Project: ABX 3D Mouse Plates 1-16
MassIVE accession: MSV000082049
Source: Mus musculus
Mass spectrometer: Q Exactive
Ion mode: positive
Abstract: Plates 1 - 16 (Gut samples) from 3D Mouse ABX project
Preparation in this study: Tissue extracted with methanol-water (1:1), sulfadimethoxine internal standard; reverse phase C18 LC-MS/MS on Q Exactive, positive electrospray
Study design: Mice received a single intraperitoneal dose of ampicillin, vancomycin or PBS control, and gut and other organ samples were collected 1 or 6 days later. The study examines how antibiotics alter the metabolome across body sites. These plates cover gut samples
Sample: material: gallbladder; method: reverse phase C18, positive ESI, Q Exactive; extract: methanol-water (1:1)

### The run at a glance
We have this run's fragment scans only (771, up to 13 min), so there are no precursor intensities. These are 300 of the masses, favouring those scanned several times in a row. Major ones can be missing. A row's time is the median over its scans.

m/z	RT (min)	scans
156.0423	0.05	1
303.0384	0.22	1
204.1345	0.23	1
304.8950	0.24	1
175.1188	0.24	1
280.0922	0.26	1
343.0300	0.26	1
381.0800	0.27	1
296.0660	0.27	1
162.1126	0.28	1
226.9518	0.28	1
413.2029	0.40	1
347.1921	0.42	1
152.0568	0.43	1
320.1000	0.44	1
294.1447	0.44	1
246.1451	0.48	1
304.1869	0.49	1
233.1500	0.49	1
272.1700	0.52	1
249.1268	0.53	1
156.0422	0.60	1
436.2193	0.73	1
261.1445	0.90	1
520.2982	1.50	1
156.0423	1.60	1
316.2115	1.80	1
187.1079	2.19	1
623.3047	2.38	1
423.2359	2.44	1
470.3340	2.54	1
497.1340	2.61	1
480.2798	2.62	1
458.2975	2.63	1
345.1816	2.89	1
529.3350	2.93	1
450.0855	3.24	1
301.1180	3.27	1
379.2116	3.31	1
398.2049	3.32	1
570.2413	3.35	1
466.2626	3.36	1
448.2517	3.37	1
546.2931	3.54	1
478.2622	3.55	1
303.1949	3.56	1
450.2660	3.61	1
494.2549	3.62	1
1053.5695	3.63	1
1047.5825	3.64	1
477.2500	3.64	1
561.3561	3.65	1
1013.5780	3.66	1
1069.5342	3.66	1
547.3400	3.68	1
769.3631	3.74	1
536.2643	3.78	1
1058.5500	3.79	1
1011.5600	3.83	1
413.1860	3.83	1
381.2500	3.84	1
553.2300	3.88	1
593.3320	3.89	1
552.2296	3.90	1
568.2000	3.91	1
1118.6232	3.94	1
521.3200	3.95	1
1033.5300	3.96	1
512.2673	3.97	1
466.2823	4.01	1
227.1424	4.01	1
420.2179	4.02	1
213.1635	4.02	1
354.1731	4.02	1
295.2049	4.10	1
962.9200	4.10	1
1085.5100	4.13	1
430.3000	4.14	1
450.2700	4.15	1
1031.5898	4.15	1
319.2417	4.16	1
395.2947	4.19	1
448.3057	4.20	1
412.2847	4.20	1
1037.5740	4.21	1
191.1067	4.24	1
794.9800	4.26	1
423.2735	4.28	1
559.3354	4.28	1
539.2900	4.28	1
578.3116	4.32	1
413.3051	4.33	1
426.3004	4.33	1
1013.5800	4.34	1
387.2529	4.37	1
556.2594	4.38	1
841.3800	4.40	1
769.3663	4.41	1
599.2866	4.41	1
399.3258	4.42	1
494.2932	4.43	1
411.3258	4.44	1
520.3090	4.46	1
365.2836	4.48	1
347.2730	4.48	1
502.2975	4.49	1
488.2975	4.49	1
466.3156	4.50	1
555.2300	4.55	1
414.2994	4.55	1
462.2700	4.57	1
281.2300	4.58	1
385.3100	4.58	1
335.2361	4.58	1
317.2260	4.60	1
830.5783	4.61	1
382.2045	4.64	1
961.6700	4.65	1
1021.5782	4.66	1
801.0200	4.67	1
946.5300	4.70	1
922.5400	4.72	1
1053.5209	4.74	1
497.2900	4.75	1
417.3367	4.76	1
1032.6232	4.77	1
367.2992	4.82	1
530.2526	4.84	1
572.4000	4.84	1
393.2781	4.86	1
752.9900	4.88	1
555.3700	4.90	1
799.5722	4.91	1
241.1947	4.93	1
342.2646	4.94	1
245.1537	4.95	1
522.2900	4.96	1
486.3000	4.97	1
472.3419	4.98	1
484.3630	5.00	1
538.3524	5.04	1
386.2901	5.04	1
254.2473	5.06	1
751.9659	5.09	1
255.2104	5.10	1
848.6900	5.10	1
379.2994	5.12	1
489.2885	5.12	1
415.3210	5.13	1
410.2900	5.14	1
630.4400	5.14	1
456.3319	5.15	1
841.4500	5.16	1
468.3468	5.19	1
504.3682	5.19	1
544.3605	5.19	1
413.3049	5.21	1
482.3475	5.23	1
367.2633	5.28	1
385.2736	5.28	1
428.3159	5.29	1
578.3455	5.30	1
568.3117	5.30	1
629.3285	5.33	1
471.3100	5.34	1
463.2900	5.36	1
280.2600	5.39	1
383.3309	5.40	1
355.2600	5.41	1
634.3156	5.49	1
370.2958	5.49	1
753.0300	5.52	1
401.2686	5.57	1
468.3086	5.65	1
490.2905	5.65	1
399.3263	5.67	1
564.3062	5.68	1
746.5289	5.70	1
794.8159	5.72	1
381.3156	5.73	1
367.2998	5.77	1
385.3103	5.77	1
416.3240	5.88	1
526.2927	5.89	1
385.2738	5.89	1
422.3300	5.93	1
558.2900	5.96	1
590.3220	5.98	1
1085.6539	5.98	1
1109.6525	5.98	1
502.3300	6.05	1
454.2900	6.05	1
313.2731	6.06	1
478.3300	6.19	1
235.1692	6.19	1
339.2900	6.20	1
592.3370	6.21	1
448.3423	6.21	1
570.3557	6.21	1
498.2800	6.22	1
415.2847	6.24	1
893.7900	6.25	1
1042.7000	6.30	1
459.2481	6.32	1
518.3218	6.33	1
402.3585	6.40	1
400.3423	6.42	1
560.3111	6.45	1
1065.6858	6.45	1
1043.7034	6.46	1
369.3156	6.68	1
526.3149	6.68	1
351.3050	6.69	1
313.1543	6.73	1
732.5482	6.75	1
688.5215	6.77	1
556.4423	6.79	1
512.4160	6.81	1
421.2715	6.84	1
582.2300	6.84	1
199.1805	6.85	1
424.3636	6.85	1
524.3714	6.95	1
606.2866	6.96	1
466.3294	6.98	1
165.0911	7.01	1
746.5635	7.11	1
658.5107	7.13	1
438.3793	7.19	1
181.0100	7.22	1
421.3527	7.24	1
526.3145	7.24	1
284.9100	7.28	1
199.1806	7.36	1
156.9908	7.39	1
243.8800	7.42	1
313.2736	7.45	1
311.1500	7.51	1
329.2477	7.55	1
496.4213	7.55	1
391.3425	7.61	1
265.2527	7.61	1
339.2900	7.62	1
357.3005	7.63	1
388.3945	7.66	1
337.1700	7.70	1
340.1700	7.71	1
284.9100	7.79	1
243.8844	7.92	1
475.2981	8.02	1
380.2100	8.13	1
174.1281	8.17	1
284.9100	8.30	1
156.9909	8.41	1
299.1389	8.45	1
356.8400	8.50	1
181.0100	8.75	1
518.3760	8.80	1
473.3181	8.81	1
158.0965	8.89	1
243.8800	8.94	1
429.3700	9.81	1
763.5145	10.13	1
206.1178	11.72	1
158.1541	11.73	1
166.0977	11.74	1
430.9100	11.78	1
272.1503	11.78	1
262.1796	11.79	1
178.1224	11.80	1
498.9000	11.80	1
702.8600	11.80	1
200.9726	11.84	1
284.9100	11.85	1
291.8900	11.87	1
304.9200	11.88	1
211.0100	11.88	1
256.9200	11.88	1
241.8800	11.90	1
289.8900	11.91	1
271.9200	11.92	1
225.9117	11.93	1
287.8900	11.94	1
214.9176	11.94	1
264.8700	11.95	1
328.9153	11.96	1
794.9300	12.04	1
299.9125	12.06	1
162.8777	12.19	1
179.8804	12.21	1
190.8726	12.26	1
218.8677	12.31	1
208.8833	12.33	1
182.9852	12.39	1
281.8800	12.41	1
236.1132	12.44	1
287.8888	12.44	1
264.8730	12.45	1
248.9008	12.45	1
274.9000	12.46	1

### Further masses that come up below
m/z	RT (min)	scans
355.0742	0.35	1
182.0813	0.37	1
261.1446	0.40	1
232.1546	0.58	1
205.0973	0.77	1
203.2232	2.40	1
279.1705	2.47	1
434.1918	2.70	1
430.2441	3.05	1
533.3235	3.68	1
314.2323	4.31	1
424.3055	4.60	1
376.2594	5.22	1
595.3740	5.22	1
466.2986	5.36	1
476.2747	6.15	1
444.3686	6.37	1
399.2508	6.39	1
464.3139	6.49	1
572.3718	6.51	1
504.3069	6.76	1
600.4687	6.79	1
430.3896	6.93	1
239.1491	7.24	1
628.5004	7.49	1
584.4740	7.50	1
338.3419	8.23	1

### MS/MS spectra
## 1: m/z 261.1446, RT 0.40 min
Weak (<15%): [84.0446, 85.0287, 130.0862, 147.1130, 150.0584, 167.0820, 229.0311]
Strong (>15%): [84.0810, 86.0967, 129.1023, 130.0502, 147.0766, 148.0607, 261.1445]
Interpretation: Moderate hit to Leu-Glu, CC(C)CC(N)C(=O)NC(CCC(=O)O)C(=O)O; C11H20N2O5 as [M+H]+. The formula is firmer than the structure. (Organic acids and derivatives > Carboxylic acids and derivatives).
Peak formulas, by exact mass:
- m/z 261.1445 C11H21N2O5+ (precursor)
- m/z 148.0607 C5H10NO4+
- m/z 147.1130 C6H15N2O2+
- m/z 147.0766 C5H11N2O3+
- m/z 130.0862 C6H12NO2+
- m/z 130.0502 C5H8NO3+
- m/z 129.1023 C6H13N2O+
- m/z 86.0967 C5H12N+
- m/z 85.0287 C4H5O2+
- m/z 84.0810 C5H10N+
- m/z 84.0446 C4H6NO+

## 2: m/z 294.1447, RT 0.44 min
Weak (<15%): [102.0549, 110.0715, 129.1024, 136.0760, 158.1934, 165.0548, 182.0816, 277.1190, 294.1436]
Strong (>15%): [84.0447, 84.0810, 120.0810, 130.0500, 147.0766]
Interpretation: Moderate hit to Phe-Gln, C(N)(Cc1ccccc1)C(=O)NC(CCC(N)=O)C(=O)O; C14H19N3O4 as [M+H]+. The formula is firmer than the structure. Belongs to Organic acids and derivatives > Carboxylic acids and derivatives.
Peak formulas, by exact mass:
- m/z 294.1436 C14H20N3O4+ (precursor)
- m/z 147.0766 C5H11N2O3+
- m/z 136.0760 C8H10NO+
- m/z 130.0500 C5H8NO3+
- m/z 129.1024 C6H13N2O+
- m/z 120.0810 C8H10N+
- m/z 84.0447 C4H6NO+

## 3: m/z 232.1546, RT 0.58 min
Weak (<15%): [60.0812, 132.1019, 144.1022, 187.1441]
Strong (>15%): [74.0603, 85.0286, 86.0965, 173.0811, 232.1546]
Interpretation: CAR 4:0, C11H21NO4, [M+H]+; acylcarnitine by its class-specific fragments.
Peak formulas, by exact mass:
- m/z 232.1546 C11H22NO4+ (precursor)
- m/z 173.0811 C8H13O4+
- m/z 132.1019 C6H14NO2+
- m/z 86.0965 C5H12N+
- m/z 85.0286 C4H5O2+
- m/z 74.0603 C3H8NO+
- m/z 60.0812 C3H10N+

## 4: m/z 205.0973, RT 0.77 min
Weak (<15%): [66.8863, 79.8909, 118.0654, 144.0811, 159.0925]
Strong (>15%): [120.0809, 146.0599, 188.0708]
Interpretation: [M+H]+, C11H12N2O2, c1[nH]c2ccccc2c1CC(N)C(=O)O, Tryptophan [level 2] The isomer O=C(O)CNCc1c[nH]c2ccccc12 fits about as well. Compound class: Indoles and derivatives.
Peak formulas, by exact mass:
- m/z 188.0708 C11H10NO2+
- m/z 159.0925 C10H11N2+
- m/z 146.0599 C9H8NO+
- m/z 144.0811 C10H10N+
- m/z 118.0654 C8H8N+

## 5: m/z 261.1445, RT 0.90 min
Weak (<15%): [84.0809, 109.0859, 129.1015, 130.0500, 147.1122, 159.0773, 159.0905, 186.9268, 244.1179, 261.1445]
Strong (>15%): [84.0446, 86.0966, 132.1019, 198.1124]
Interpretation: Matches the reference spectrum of gamma-Glutamylleucine. Formula C11H20N2O5, ion [M+H]+, structure CC(C)CC(NC(=O)CCC(N)C(=O)O)C(=O)O. Isomers are not excluded. Belongs to Organic acids and derivatives > Carboxylic acids and derivatives.
Peak formulas, by exact mass:
- m/z 261.1445 C11H21N2O5+ (precursor)
- m/z 244.1179 C11H18NO5+
- m/z 198.1124 C10H16NO3+
- m/z 132.1019 C6H14NO2+
- m/z 130.0500 C5H8NO3+
- m/z 86.0966 C5H12N+
- m/z 84.0446 C4H6NO+

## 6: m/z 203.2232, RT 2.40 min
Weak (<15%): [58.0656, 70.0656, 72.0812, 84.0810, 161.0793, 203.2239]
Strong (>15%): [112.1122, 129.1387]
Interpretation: C10H26N4, seen as [M+H]+. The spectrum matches Spermine, NCCCNCCCCNCCCN (MSI level 2). (Organic nitrogen compounds / Organonitrogen compounds).
Peak formulas, by exact mass:
- m/z 203.2239 C10H27N4+ (precursor)
- m/z 129.1387 C7H17N2+ from *CCCCNCCCN
- m/z 84.0810 C5H10N+
- m/z 72.0812 C4H10N+
- m/z 70.0656 C4H8N+
- m/z 58.0656 C3H8N+

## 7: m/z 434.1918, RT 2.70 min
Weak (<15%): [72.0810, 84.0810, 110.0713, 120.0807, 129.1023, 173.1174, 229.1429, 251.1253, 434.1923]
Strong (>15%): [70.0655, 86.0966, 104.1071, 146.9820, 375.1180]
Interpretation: Tentatively the lipid LPC 9:1;O (C17H34NO8P, [M+Na]+).
Peak formulas, by exact mass:
- m/z 434.1923 C17H34NNaO8P+ (precursor)
- m/z 375.1180 C14H25NaO8P+
- m/z 251.1253 C12H20NaO4+
- m/z 229.1429 C12H21O4+
- m/z 146.9820 C2H5NaO4P+
- m/z 120.0807 C8H10N+
- m/z 104.1071 C5H14NO+
- m/z 86.0966 C5H12N+
- m/z 84.0810 C5H10N+
- m/z 72.0810 C4H10N+
- m/z 70.0655 C4H8N+

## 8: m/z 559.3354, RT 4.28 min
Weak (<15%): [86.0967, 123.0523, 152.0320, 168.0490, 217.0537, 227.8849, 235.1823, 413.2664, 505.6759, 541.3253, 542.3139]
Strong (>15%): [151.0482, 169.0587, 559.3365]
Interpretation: [M+Na]+ of C29H48N2O7; probably Gln-CA, CC(CCC(=O)NC(CCC(N)=O)C(=O)O)C1CCC2C3C(O)CC4CC(O)CCC4(C)C3CC(O)C12C or a near isomer. Class: Steroids and steroid derivatives.
Peak formulas, by exact mass:
- m/z 559.3365 C29H48N2NaO7+ (precursor)
- m/z 541.3253 C29H46N2NaO6+
- m/z 169.0587 C5H10N2NaO3+
- m/z 152.0320 C5H7NNaO3+
- m/z 151.0482 C5H8N2NaO2+
- m/z 123.0523 C4H8N2NaO+
- m/z 86.0967 C5H12N+

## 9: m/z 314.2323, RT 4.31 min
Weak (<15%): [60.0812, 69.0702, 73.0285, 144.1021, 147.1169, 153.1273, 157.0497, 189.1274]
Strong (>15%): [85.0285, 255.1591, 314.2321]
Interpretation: Fragments are those of a acylcarnitine. Mass fits CAR 10:1, C17H31NO4, as [M+H]+.
Peak formulas, by exact mass:
- m/z 314.2321 C17H32NO4+ (precursor)
- m/z 255.1591 C14H23O4+
- m/z 157.0497 C7H9O4+
- m/z 153.1273 C10H17O+
- m/z 85.0285 C4H5O2+
- m/z 69.0702 C5H9+
- m/z 60.0812 C3H10N+

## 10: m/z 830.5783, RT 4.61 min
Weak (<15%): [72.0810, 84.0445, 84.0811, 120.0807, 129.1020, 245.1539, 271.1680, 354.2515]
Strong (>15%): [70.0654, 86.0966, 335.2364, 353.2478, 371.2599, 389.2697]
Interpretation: [2M+NH4]+ of C24H38O5; best candidate, uncertain: 7-Ketodeoxycholic acid, CC(CCC(=O)O)C1CCC2C3C(=O)CC4CC(O)CCC4(C)C3CC(O)C12C. Class: Steroids and steroid derivatives. This ion alone may not settle the call.
Peak formulas, by exact mass:
- m/z 389.2697 C24H37O4+
- m/z 371.2599 C24H35O3+
- m/z 353.2478 C24H33O2+
- m/z 335.2364 C24H31O+
- m/z 245.1539 C16H21O2+
- m/z 120.0807 C8H10N+
- m/z 86.0966 C5H12N+
- m/z 84.0811 C5H10N+
- m/z 84.0445 C4H6NO+
- m/z 72.0810 C4H10N+
- m/z 70.0654 C4H8N+

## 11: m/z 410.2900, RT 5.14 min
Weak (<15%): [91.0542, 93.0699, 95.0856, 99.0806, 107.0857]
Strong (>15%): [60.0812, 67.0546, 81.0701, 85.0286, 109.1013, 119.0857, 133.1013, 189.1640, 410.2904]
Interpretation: CAR 16:3;O, C23H39NO5, [M+H]+; acylcarnitine by its class-specific fragments.
Peak formulas, by exact mass:
- m/z 410.2904 C23H40NO5+ (precursor)
- m/z 189.1640 C14H21+
- m/z 133.1013 C10H13+
- m/z 119.0857 C9H11+
- m/z 109.1013 C8H13+
- m/z 107.0857 C8H11+
- m/z 99.0806 C6H11O+
- m/z 95.0856 C7H11+
- m/z 93.0699 C7H9+
- m/z 91.0542 C7H7+
- m/z 85.0286 C4H5O2+
- m/z 81.0701 C6H9+
- m/z 67.0546 C5H7+
- m/z 60.0812 C3H10N+

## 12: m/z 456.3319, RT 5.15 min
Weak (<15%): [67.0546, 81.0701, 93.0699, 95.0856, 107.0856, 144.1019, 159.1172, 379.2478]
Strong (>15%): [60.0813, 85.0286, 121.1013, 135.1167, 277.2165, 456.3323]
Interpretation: acylcarnitine; CAR 18:2;O2; C25H45NO6; [M+H]+. The places of the oxygens and of any double bond are not determined.
Peak formulas, by exact mass:
- m/z 456.3323 C25H46NO6+ (precursor)
- m/z 379.2478 C22H35O5+
- m/z 277.2165 C18H29O2+
- m/z 144.1019 C7H14NO2+
- m/z 135.1167 C10H15+
- m/z 121.1013 C9H13+
- m/z 107.0856 C8H11+
- m/z 95.0856 C7H11+
- m/z 93.0699 C7H9+
- m/z 85.0286 C4H5O2+
- m/z 81.0701 C6H9+
- m/z 67.0546 C5H7+
- m/z 60.0813 C3H10N+

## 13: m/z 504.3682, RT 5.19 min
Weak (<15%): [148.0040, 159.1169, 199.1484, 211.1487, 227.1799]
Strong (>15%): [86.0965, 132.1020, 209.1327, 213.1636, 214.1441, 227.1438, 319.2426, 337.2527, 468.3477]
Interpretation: [M+H-H2O]+ of C30H51NO6; probably Leucocholic acid, CC(C)CC(NC(=O)CCC(C)C1CCC2C3C(O)CC4CC(O)CCC4(C)C3CC(O)C12C)C(=O)O or a near isomer. Class: Steroids and steroid derivatives.
Peak formulas, by exact mass:
- m/z 468.3477 C30H46NO3+
- m/z 227.1799 C17H23+
- m/z 227.1438 C16H19O+
- m/z 214.1441 C11H20NO3+
- m/z 213.1636 C16H21+
- m/z 211.1487 C16H19+
- m/z 209.1327 C16H17+
- m/z 199.1484 C15H19+
- m/z 159.1169 C12H15+
- m/z 132.1020 C6H14NO2+
- m/z 86.0965 C5H12N+

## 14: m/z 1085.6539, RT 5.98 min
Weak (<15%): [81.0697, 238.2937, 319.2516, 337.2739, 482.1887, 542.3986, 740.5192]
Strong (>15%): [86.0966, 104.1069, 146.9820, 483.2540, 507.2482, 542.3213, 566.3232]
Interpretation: Tentatively the lipid LPC 19:3 (C27H50NO7P, [2M+Na]+). This ion alone may not settle the call.
Peak formulas, by exact mass:
- m/z 146.9820 C2H5NaO4P+
- m/z 104.1069 C5H14NO+
- m/z 86.0966 C5H12N+

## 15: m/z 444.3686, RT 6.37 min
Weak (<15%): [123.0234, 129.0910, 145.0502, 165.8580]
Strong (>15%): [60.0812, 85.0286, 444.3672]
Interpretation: [M+H]+ of CAR 18:0;O, C25H49NO5 (rule-based lipid annotation). Only the carbons, unsaturation and extra oxygens of the chain are known.
Peak formulas, by exact mass:
- m/z 444.3672 C25H50NO5+ (precursor)
- m/z 145.0502 C6H9O4+
- m/z 129.0910 C7H13O2+
- m/z 85.0286 C4H5O2+
- m/z 60.0812 C3H10N+

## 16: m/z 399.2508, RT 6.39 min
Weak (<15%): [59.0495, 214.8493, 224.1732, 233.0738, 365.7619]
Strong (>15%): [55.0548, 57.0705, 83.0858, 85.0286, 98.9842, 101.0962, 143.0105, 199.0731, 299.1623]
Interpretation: [M+H]+ of C18H39O7P: Tri(butoxyethyl)phosphate, CCCCOCCOP(=O)(OCCOCCCC)OCCOCCCC. Class: Organic phosphoric acids and derivatives.
Structure candidates for C18H39O7P [M+H]+, most likely first:
- 0.96 Tri(butoxyethyl)phosphate, CCCCOCCOP(=O)(OCCOCCCC)OCCOCCCC
- 0.04 other
Peak formulas, by exact mass:
- m/z 299.1623 C12H28O6P+ from *OP(=O)(OCCOCCCC)OCCOCCCC
- m/z 199.0731 C6H16O5P+
- m/z 143.0105 C2H8O5P+
- m/z 101.0962 C6H13O+ from *CCOCCCC
- m/z 98.9842 H4O4P+
- m/z 85.0286 C4H5O2+
- m/z 83.0858 C6H11+
- m/z 59.0495 C3H7O+
- m/z 57.0705 C4H9+ from *CCCC
- m/z 55.0548 C4H7+

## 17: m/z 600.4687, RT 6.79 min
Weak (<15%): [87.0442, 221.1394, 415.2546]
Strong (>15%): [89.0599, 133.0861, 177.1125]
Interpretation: [M+NH4]+ of C30H62O10; probably Polidocanol, CCCCCCCCCCCCOCCOCCOCCOCCOCCOCCOCCOCCOCCO or a near isomer. Class: Organooxygen compounds.
Peak formulas, by exact mass:
- m/z 415.2546 C18H39O10+
- m/z 177.1125 C8H17O4+
- m/z 133.0861 C6H13O3+
- m/z 89.0599 C4H9O2+
- m/z 87.0442 C4H7O2+

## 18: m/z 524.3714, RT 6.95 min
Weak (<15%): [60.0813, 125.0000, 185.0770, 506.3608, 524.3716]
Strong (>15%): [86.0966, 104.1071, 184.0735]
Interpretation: Level 3: LPC 18:0 | C26H54NO7P | [M+H]+.
Peak formulas, by exact mass:
- m/z 524.3716 C26H55NO7P+ (precursor)
- m/z 506.3608 C26H53NO6P+
- m/z 184.0735 C5H15NO4P+
- m/z 125.0000 C2H6O4P+
- m/z 104.1071 C5H14NO+
- m/z 86.0966 C5H12N+
- m/z 60.0813 C3H10N+

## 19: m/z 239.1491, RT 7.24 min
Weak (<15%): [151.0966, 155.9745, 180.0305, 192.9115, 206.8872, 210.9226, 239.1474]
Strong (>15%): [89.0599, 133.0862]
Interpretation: Likely pentaethylene glycol, OCCOCCOCCOCCOCCO (C10H22O6, [M+H]+). Class: Organooxygen compounds.
Structure candidates for C10H22O6 [M+H]+, most likely first:
- 0.87 pentaethylene glycol, OCCOCCOCCOCCOCCO
- 0.13 other
Peak formulas, by exact mass:
- m/z 239.1474 C10H23O6+ (precursor)
- m/z 133.0862 C6H13O3+ from *CCOCCOCCO
- m/z 89.0599 C4H9O2+ from *CCOCCO

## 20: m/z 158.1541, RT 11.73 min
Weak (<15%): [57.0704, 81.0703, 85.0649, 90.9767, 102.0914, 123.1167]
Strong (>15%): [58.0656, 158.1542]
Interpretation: Likely 2,2,6,6-Tetramethyl-4-piperidinol, CC1(C)CC(O)CC(C)(C)N1 (C9H19NO, [M+H]+).
Structure candidates for C9H19NO [M+H]+, most likely first:
- 0.76 2,2,6,6-Tetramethyl-4-piperidinol, CC1(C)CC(O)CC(C)(C)N1
- 0.24 other
Peak formulas, by exact mass:
- m/z 158.1542 C9H20NO+ (precursor)
- m/z 123.1167 C9H15+
- m/z 102.0914 C5H12NO+
- m/z 85.0649 C5H9O+
- m/z 81.0703 C6H9+
- m/z 58.0656 C3H8N+
- m/z 57.0704 C4H9+

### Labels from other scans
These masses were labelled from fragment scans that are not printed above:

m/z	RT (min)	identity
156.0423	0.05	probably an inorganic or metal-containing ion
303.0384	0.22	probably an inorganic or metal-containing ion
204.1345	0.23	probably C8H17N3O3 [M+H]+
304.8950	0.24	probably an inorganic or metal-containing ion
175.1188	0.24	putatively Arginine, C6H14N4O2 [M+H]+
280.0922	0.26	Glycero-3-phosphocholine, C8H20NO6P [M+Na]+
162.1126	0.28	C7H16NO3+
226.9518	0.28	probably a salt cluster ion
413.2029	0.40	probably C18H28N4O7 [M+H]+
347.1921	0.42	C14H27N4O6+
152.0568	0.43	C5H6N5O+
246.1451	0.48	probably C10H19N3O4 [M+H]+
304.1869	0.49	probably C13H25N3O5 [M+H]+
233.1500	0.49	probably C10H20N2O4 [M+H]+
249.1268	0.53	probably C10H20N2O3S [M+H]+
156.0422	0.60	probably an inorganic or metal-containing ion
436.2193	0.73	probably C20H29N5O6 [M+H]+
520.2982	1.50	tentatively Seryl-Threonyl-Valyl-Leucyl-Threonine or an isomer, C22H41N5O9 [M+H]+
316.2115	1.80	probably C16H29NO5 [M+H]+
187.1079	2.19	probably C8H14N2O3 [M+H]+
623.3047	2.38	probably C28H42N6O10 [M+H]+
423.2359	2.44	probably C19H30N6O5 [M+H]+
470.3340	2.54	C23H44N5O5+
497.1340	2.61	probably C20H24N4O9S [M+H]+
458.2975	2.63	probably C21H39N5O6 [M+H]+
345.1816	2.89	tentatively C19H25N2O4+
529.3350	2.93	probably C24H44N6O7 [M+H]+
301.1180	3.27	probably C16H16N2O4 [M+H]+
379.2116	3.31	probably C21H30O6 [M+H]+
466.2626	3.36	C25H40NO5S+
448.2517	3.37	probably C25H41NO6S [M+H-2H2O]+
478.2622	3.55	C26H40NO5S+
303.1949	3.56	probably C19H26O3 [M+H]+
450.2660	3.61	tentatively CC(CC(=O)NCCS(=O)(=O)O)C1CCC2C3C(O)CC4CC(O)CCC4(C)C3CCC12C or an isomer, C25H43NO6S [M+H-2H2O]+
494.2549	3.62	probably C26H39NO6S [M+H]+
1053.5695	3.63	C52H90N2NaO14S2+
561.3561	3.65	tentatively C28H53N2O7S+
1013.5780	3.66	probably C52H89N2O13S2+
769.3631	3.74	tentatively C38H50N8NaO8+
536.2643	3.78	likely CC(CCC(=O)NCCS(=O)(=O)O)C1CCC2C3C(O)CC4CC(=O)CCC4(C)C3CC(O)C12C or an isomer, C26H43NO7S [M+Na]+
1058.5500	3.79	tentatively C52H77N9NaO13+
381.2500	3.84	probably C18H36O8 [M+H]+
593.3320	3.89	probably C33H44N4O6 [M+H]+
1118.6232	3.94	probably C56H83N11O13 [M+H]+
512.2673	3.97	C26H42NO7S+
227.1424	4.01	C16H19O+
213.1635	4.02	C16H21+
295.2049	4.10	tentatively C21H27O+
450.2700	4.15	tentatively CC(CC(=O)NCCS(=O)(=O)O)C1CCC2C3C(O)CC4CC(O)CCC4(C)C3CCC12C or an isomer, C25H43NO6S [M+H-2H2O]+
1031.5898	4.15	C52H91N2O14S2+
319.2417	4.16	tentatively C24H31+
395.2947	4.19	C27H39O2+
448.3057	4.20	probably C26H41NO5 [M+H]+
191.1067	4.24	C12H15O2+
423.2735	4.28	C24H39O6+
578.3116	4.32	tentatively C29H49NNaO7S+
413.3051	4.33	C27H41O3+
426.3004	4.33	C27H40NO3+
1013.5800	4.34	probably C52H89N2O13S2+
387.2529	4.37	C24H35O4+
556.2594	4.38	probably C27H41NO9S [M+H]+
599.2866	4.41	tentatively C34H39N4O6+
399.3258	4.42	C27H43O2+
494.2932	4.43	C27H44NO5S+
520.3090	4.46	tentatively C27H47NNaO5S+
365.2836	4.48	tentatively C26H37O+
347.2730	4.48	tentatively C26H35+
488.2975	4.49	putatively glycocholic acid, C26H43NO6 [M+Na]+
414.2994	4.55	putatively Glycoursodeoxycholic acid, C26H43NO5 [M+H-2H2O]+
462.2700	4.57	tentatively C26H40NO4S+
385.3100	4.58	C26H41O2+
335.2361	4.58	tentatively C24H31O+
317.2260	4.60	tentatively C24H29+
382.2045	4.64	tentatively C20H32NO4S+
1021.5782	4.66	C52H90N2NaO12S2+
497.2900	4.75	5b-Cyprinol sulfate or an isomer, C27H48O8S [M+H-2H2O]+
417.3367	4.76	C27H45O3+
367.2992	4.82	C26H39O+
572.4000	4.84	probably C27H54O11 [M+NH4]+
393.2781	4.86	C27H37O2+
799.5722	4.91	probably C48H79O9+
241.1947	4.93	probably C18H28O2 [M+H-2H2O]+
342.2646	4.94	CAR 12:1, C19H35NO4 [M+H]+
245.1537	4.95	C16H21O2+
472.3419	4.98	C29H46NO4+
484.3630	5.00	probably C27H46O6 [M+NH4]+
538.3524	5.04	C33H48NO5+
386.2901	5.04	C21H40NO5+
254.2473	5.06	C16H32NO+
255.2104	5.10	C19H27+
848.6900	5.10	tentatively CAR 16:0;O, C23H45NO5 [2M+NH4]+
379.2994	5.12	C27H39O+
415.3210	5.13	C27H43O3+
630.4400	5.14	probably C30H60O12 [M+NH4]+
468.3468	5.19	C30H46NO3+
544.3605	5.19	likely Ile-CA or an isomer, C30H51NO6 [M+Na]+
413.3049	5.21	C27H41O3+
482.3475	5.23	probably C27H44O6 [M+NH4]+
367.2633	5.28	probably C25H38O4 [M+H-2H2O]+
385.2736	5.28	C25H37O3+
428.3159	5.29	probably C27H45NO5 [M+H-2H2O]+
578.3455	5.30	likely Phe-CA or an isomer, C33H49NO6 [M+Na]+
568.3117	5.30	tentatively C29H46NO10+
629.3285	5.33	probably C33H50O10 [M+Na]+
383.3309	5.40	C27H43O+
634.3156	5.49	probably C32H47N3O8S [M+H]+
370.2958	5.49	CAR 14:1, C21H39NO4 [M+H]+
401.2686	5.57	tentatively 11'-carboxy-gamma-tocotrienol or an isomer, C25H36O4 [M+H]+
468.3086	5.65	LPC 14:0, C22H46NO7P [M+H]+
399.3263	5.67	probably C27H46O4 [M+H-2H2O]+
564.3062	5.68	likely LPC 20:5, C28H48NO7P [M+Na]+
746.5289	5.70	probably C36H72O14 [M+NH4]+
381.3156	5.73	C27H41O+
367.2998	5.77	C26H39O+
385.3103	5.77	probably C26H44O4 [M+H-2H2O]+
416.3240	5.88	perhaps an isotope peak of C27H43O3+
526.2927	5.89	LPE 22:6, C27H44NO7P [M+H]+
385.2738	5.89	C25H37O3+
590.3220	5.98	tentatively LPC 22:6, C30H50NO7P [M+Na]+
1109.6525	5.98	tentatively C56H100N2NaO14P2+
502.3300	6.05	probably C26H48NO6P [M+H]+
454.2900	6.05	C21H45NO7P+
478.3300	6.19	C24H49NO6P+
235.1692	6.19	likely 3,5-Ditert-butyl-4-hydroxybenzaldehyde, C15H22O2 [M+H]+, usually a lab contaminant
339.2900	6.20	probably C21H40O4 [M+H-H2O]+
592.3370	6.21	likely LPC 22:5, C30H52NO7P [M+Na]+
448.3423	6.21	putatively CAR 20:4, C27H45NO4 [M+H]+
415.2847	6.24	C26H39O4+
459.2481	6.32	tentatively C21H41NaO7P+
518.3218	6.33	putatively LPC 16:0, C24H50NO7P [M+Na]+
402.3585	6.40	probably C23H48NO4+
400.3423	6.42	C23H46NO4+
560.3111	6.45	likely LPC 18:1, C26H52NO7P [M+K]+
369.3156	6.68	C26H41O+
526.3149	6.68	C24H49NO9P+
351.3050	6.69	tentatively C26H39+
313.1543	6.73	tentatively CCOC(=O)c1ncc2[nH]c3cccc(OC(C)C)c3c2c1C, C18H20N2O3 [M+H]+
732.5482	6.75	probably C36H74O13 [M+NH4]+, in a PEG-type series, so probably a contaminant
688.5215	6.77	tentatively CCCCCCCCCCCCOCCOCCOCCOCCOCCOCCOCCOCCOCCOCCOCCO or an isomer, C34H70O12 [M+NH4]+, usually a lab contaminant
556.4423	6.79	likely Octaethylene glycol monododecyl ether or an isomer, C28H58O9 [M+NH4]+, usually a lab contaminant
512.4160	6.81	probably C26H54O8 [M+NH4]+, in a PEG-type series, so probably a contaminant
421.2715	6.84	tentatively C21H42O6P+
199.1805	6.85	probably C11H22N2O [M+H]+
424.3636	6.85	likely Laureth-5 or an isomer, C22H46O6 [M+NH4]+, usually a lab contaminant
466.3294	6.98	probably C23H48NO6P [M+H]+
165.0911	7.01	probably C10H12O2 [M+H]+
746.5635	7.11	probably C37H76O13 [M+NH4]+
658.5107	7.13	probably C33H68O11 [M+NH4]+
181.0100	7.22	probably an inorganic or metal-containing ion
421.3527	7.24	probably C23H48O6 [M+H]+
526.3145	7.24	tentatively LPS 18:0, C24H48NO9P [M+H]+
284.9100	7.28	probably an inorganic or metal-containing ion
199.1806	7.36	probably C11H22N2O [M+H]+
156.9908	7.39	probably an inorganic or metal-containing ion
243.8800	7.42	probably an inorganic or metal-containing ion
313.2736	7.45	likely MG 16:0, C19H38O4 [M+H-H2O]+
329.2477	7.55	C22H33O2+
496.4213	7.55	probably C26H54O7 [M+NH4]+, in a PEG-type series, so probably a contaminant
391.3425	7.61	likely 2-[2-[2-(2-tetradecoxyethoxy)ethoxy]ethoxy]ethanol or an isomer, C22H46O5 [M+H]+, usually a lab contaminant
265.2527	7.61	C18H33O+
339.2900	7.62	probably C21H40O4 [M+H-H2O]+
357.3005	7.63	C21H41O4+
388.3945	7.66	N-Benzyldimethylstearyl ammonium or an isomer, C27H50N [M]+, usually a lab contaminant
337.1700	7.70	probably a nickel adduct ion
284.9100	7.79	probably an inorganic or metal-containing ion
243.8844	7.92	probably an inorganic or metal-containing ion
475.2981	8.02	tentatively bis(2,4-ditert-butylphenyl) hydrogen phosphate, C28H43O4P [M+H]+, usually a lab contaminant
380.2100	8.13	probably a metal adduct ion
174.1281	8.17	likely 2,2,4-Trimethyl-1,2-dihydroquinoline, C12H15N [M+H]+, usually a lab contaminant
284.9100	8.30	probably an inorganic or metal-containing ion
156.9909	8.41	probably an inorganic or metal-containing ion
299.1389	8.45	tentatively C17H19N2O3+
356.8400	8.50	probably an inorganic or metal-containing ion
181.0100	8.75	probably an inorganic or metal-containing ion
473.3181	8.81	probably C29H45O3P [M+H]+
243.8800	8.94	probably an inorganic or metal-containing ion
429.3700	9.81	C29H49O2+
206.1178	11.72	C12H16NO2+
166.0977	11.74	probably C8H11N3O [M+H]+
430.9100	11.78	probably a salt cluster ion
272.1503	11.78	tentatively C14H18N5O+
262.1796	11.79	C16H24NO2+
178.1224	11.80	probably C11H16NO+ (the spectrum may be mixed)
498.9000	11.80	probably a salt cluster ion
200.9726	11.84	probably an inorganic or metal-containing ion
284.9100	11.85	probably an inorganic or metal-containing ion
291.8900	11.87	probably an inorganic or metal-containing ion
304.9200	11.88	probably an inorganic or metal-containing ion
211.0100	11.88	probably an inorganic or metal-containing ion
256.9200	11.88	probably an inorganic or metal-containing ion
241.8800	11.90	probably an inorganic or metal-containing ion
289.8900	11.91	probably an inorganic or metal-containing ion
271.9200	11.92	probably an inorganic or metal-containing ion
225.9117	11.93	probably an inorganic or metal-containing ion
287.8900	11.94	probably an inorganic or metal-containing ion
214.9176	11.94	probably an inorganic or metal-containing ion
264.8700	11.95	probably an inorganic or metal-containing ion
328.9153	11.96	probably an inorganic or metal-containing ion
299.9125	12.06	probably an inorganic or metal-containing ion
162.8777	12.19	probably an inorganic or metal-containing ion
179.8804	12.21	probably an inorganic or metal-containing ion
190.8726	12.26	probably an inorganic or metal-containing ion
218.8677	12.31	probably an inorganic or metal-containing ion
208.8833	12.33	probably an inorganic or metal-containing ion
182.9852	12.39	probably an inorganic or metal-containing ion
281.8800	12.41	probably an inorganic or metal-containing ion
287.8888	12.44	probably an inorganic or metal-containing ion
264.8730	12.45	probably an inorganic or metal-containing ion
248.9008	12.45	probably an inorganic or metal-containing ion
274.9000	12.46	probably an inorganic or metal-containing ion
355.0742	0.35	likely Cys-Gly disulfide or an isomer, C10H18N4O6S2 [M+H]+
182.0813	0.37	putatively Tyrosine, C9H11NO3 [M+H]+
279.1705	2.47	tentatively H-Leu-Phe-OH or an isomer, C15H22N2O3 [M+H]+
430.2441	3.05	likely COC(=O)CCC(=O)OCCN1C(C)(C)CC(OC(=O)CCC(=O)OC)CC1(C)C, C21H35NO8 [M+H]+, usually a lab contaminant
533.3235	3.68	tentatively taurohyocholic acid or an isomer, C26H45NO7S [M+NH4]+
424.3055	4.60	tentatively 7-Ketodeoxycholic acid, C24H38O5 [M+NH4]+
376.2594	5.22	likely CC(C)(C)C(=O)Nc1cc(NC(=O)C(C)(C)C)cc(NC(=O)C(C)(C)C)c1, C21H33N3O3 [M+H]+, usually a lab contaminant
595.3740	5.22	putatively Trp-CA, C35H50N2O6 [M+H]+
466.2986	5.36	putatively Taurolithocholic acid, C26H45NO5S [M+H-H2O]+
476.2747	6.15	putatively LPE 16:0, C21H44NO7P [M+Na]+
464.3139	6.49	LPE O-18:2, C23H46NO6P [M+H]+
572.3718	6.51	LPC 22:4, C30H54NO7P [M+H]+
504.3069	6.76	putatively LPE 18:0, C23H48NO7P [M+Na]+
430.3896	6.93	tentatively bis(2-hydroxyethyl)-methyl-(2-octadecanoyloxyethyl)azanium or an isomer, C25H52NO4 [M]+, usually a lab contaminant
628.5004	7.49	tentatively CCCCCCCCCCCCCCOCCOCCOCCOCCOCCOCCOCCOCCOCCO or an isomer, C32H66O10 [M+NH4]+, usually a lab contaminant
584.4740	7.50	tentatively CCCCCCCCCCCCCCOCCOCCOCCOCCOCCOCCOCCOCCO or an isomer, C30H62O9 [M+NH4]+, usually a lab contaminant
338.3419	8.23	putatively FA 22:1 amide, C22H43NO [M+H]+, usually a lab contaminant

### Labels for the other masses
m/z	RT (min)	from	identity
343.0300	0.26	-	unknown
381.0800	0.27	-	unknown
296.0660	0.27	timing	probably [M+K]+ of the molecule that gives 280.0922 (Glycero-3-phosphocholine)
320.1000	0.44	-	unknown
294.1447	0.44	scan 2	tentatively Phe-Gln or an isomer, C14H19N3O4 [M+H]+
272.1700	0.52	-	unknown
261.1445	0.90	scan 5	putatively gamma-Glutamylleucine or an isomer, C11H20N2O5 [M+H]+
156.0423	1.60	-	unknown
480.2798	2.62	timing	probably [M+Na]+ of the molecule that gives 458.2975 (C21H39N5O6)
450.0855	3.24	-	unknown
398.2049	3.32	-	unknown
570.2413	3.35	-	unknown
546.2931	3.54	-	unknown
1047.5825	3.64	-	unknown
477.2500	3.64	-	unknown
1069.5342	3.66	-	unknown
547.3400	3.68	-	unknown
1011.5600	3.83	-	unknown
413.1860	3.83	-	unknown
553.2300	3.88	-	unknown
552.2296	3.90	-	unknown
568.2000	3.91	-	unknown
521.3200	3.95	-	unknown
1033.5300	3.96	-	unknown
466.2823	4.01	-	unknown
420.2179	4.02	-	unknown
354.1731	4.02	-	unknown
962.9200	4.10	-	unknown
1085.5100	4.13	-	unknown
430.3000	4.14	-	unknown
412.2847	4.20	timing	probably [M+H-2H2O]+ of the molecule that gives 448.3057 (C26H41NO5)
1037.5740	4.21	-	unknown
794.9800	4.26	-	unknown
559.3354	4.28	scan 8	likely Gln-CA or an isomer, C29H48N2O7 [M+Na]+
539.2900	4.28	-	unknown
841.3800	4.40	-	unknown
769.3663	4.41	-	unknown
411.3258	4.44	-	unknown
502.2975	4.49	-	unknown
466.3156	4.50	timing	probably [M+H]+ of the molecule that gives 488.2975 (putatively glycocholic acid)
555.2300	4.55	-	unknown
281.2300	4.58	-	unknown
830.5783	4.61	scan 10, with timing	probably [2M+NH4]+ of the molecule that gives 424.3055 (tentatively 7-Ketodeoxycholic acid)
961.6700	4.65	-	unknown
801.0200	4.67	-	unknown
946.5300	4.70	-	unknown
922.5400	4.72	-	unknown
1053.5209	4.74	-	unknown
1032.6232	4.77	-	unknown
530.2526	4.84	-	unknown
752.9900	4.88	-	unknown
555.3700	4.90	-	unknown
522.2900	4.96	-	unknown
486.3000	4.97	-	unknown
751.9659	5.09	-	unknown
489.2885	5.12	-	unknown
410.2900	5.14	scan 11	CAR 16:3;O, C23H39NO5 [M+H]+
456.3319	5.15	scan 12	CAR 18:2;O2, C25H45NO6 [M+H]+
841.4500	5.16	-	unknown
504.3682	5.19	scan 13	likely Leucocholic acid or an isomer, C30H51NO6 [M+H-H2O]+
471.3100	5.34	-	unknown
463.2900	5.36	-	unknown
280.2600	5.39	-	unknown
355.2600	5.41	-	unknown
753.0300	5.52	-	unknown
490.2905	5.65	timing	probably [M+Na]+ of the molecule that gives 468.3086 (LPC 14:0)
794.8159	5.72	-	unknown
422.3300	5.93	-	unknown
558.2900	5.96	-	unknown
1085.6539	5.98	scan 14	tentatively LPC 19:3, C27H50NO7P [2M+Na]+
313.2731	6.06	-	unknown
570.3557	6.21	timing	probably [M+H]+ of the molecule that gives 592.3370 (likely LPC 22:5)
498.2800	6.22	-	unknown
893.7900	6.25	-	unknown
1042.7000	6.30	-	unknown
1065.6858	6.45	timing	probably [2M+Na]+ of the molecule that gives 560.3111 (likely LPC 18:1)
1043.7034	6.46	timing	probably [2M+H]+ of the molecule that gives 560.3111 (likely LPC 18:1)
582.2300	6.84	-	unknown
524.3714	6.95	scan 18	LPC 18:0, C26H54NO7P [M+H]+
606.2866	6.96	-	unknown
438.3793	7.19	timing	probably [M+NH4]+ of the molecule that gives 421.3527 (C23H48O6)
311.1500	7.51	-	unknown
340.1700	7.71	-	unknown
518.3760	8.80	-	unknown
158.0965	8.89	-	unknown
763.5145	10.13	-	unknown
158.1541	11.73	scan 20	likely 2,2,6,6-Tetramethyl-4-piperidinol, C9H19NO [M+H]+, usually a lab contaminant
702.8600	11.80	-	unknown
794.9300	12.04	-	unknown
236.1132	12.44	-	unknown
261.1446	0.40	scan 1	tentatively Leu-Glu or an isomer, C11H20N2O5 [M+H]+
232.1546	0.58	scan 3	CAR 4:0, C11H21NO4 [M+H]+
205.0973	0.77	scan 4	putatively Tryptophan or an isomer, C11H12N2O2 [M+H]+
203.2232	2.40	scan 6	putatively Spermine, C10H26N4 [M+H]+
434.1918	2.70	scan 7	tentatively LPC 9:1;O, C17H34NO8P [M+Na]+
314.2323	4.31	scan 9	CAR 10:1, C17H31NO4 [M+H]+
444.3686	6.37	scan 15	CAR 18:0;O, C25H49NO5 [M+H]+
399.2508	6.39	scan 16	Tri(butoxyethyl)phosphate, C18H39O7P [M+H]+, usually a lab contaminant
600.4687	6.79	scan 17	likely Polidocanol or an isomer, C30H62O10 [M+NH4]+, usually a lab contaminant
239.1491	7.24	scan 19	likely pentaethylene glycol, C10H22O6 [M+H]+, usually a lab contaminant

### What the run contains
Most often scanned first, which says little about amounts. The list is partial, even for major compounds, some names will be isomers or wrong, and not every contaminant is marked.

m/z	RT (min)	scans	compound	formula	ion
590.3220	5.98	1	tentatively LPC 22:6	C30H50NO7P	[M+Na]+
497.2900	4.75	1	5b-Cyprinol sulfate or an isomer	C27H48O8S	[M+H-2H2O]+
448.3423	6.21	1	putatively CAR 20:4	C27H45NO4	[M+H]+
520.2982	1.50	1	tentatively Seryl-Threonyl-Valyl-Leucyl-Threonine or an isomer	C22H41N5O9	[M+H]+
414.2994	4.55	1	putatively Glycoursodeoxycholic acid	C26H43NO5	[M+H-2H2O]+
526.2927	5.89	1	LPE 22:6	C27H44NO7P	[M+H]+
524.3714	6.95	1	LPC 18:0	C26H54NO7P	[M+H]+
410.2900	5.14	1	CAR 16:3;O	C23H39NO5	[M+H]+
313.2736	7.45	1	likely MG 16:0	C19H38O4	[M+H-H2O]+
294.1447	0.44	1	tentatively Phe-Gln or an isomer	C14H19N3O4	[M+H]+
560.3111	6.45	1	likely LPC 18:1	C26H52NO7P	[M+K]+
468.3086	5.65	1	LPC 14:0	C22H46NO7P	[M+H]+
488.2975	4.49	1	putatively glycocholic acid	C26H43NO6	[M+Na]+
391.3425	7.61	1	likely 2-[2-[2-(2-tetradecoxyethoxy)ethoxy]ethoxy]ethanol or an isomer, usually a lab contaminant	C22H46O5	[M+H]+
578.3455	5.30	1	likely Phe-CA or an isomer	C33H49NO6	[M+Na]+
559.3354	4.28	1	likely Gln-CA or an isomer	C29H48N2O7	[M+Na]+
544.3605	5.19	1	likely Ile-CA or an isomer	C30H51NO6	[M+Na]+
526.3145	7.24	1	tentatively LPS 18:0	C24H48NO9P	[M+H]+
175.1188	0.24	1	putatively Arginine	C6H14N4O2	[M+H]+
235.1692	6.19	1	likely 3,5-Ditert-butyl-4-hydroxybenzaldehyde, usually a lab contaminant	C15H22O2	[M+H]+
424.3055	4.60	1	tentatively 7-Ketodeoxycholic acid	C24H38O5	[M+NH4]+
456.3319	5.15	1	CAR 18:2;O2	C25H45NO6	[M+H]+
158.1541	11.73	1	likely 2,2,6,6-Tetramethyl-4-piperidinol, usually a lab contaminant	C9H19NO	[M+H]+
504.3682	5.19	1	likely Leucocholic acid or an isomer	C30H51NO6	[M+H-H2O]+
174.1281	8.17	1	likely 2,2,4-Trimethyl-1,2-dihydroquinoline, usually a lab contaminant	C12H15N	[M+H]+
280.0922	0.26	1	Glycero-3-phosphocholine	C8H20NO6P	[M+Na]+
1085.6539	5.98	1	tentatively LPC 19:3	C27H50NO7P	[2M+Na]+
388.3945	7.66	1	N-Benzyldimethylstearyl ammonium or an isomer, usually a lab contaminant	C27H50N	[M]+
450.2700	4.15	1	tentatively CC(CC(=O)NCCS(=O)(=O)O)C1CCC2C3C(O)CC4CC(O)CCC4(C)C3CCC12C or an isomer	C25H43NO6S	[M+H-2H2O]+
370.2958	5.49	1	CAR 14:1	C21H39NO4	[M+H]+
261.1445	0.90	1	putatively gamma-Glutamylleucine or an isomer	C11H20N2O5	[M+H]+
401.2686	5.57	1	tentatively 11'-carboxy-gamma-tocotrienol or an isomer	C25H36O4	[M+H]+
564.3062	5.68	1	likely LPC 20:5	C28H48NO7P	[M+Na]+
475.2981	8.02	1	tentatively bis(2,4-ditert-butylphenyl) hydrogen phosphate, usually a lab contaminant	C28H43O4P	[M+H]+
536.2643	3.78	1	likely CC(CCC(=O)NCCS(=O)(=O)O)C1CCC2C3C(O)CC4CC(=O)CCC4(C)C3CC(O)C12C or an isomer	C26H43NO7S	[M+Na]+
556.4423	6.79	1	likely Octaethylene glycol monododecyl ether or an isomer, usually a lab contaminant	C28H58O9	[M+NH4]+
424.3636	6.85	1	likely Laureth-5 or an isomer, usually a lab contaminant	C22H46O6	[M+NH4]+
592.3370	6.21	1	likely LPC 22:5	C30H52NO7P	[M+Na]+
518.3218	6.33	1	putatively LPC 16:0	C24H50NO7P	[M+Na]+
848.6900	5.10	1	tentatively CAR 16:0;O	C23H45NO5	[2M+NH4]+
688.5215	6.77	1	tentatively CCCCCCCCCCCCOCCOCCOCCOCCOCCOCCOCCOCCOCCOCCOCCO or an isomer, usually a lab contaminant	C34H70O12	[M+NH4]+
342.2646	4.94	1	CAR 12:1	C19H35NO4	[M+H]+
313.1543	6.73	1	tentatively CCOC(=O)c1ncc2[nH]c3cccc(OC(C)C)c3c2c1C	C18H20N2O3	[M+H]+
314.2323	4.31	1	CAR 10:1	C17H31NO4	[M+H]+
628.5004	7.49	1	tentatively CCCCCCCCCCCCCCOCCOCCOCCOCCOCCOCCOCCOCCOCCO or an isomer, usually a lab contaminant	C32H66O10	[M+NH4]+
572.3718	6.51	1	LPC 22:4	C30H54NO7P	[M+H]+
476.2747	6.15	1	putatively LPE 16:0	C21H44NO7P	[M+Na]+
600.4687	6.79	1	likely Polidocanol or an isomer, usually a lab contaminant	C30H62O10	[M+NH4]+
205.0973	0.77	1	putatively Tryptophan or an isomer	C11H12N2O2	[M+H]+
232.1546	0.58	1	CAR 4:0	C11H21NO4	[M+H]+
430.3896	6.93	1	tentatively bis(2-hydroxyethyl)-methyl-(2-octadecanoyloxyethyl)azanium or an isomer, usually a lab contaminant	C25H52NO4	[M]+
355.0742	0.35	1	likely Cys-Gly disulfide or an isomer	C10H18N4O6S2	[M+H]+
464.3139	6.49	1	LPE O-18:2	C23H46NO6P	[M+H]+
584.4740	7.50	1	tentatively CCCCCCCCCCCCCCOCCOCCOCCOCCOCCOCCOCCOCCO or an isomer, usually a lab contaminant	C30H62O9	[M+NH4]+
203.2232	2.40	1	putatively Spermine	C10H26N4	[M+H]+
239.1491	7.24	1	likely pentaethylene glycol, usually a lab contaminant	C10H22O6	[M+H]+
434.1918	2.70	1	tentatively LPC 9:1;O	C17H34NO8P	[M+Na]+
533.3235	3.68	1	tentatively taurohyocholic acid or an isomer	C26H45NO7S	[M+NH4]+
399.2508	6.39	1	Tri(butoxyethyl)phosphate, usually a lab contaminant	C18H39O7P	[M+H]+
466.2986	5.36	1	putatively Taurolithocholic acid	C26H45NO5S	[M+H-H2O]+
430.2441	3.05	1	likely COC(=O)CCC(=O)OCCN1C(C)(C)CC(OC(=O)CCC(=O)OC)CC1(C)C, usually a lab contaminant	C21H35NO8	[M+H]+
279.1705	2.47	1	tentatively H-Leu-Phe-OH or an isomer	C15H22N2O3	[M+H]+
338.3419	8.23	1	putatively FA 22:1 amide, usually a lab contaminant	C22H43NO	[M+H]+
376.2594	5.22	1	likely CC(C)(C)C(=O)Nc1cc(NC(=O)C(C)(C)C)cc(NC(=O)C(C)(C)C)c1, usually a lab contaminant	C21H33N3O3	[M+H]+
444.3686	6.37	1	CAR 18:0;O	C25H49NO5	[M+H]+
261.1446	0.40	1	tentatively Leu-Glu or an isomer	C11H20N2O5	[M+H]+
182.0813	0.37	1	putatively Tyrosine	C9H11NO3	[M+H]+
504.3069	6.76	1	putatively LPE 18:0	C23H48NO7P	[M+Na]+
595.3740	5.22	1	putatively Trp-CA	C35H50N2O6	[M+H]+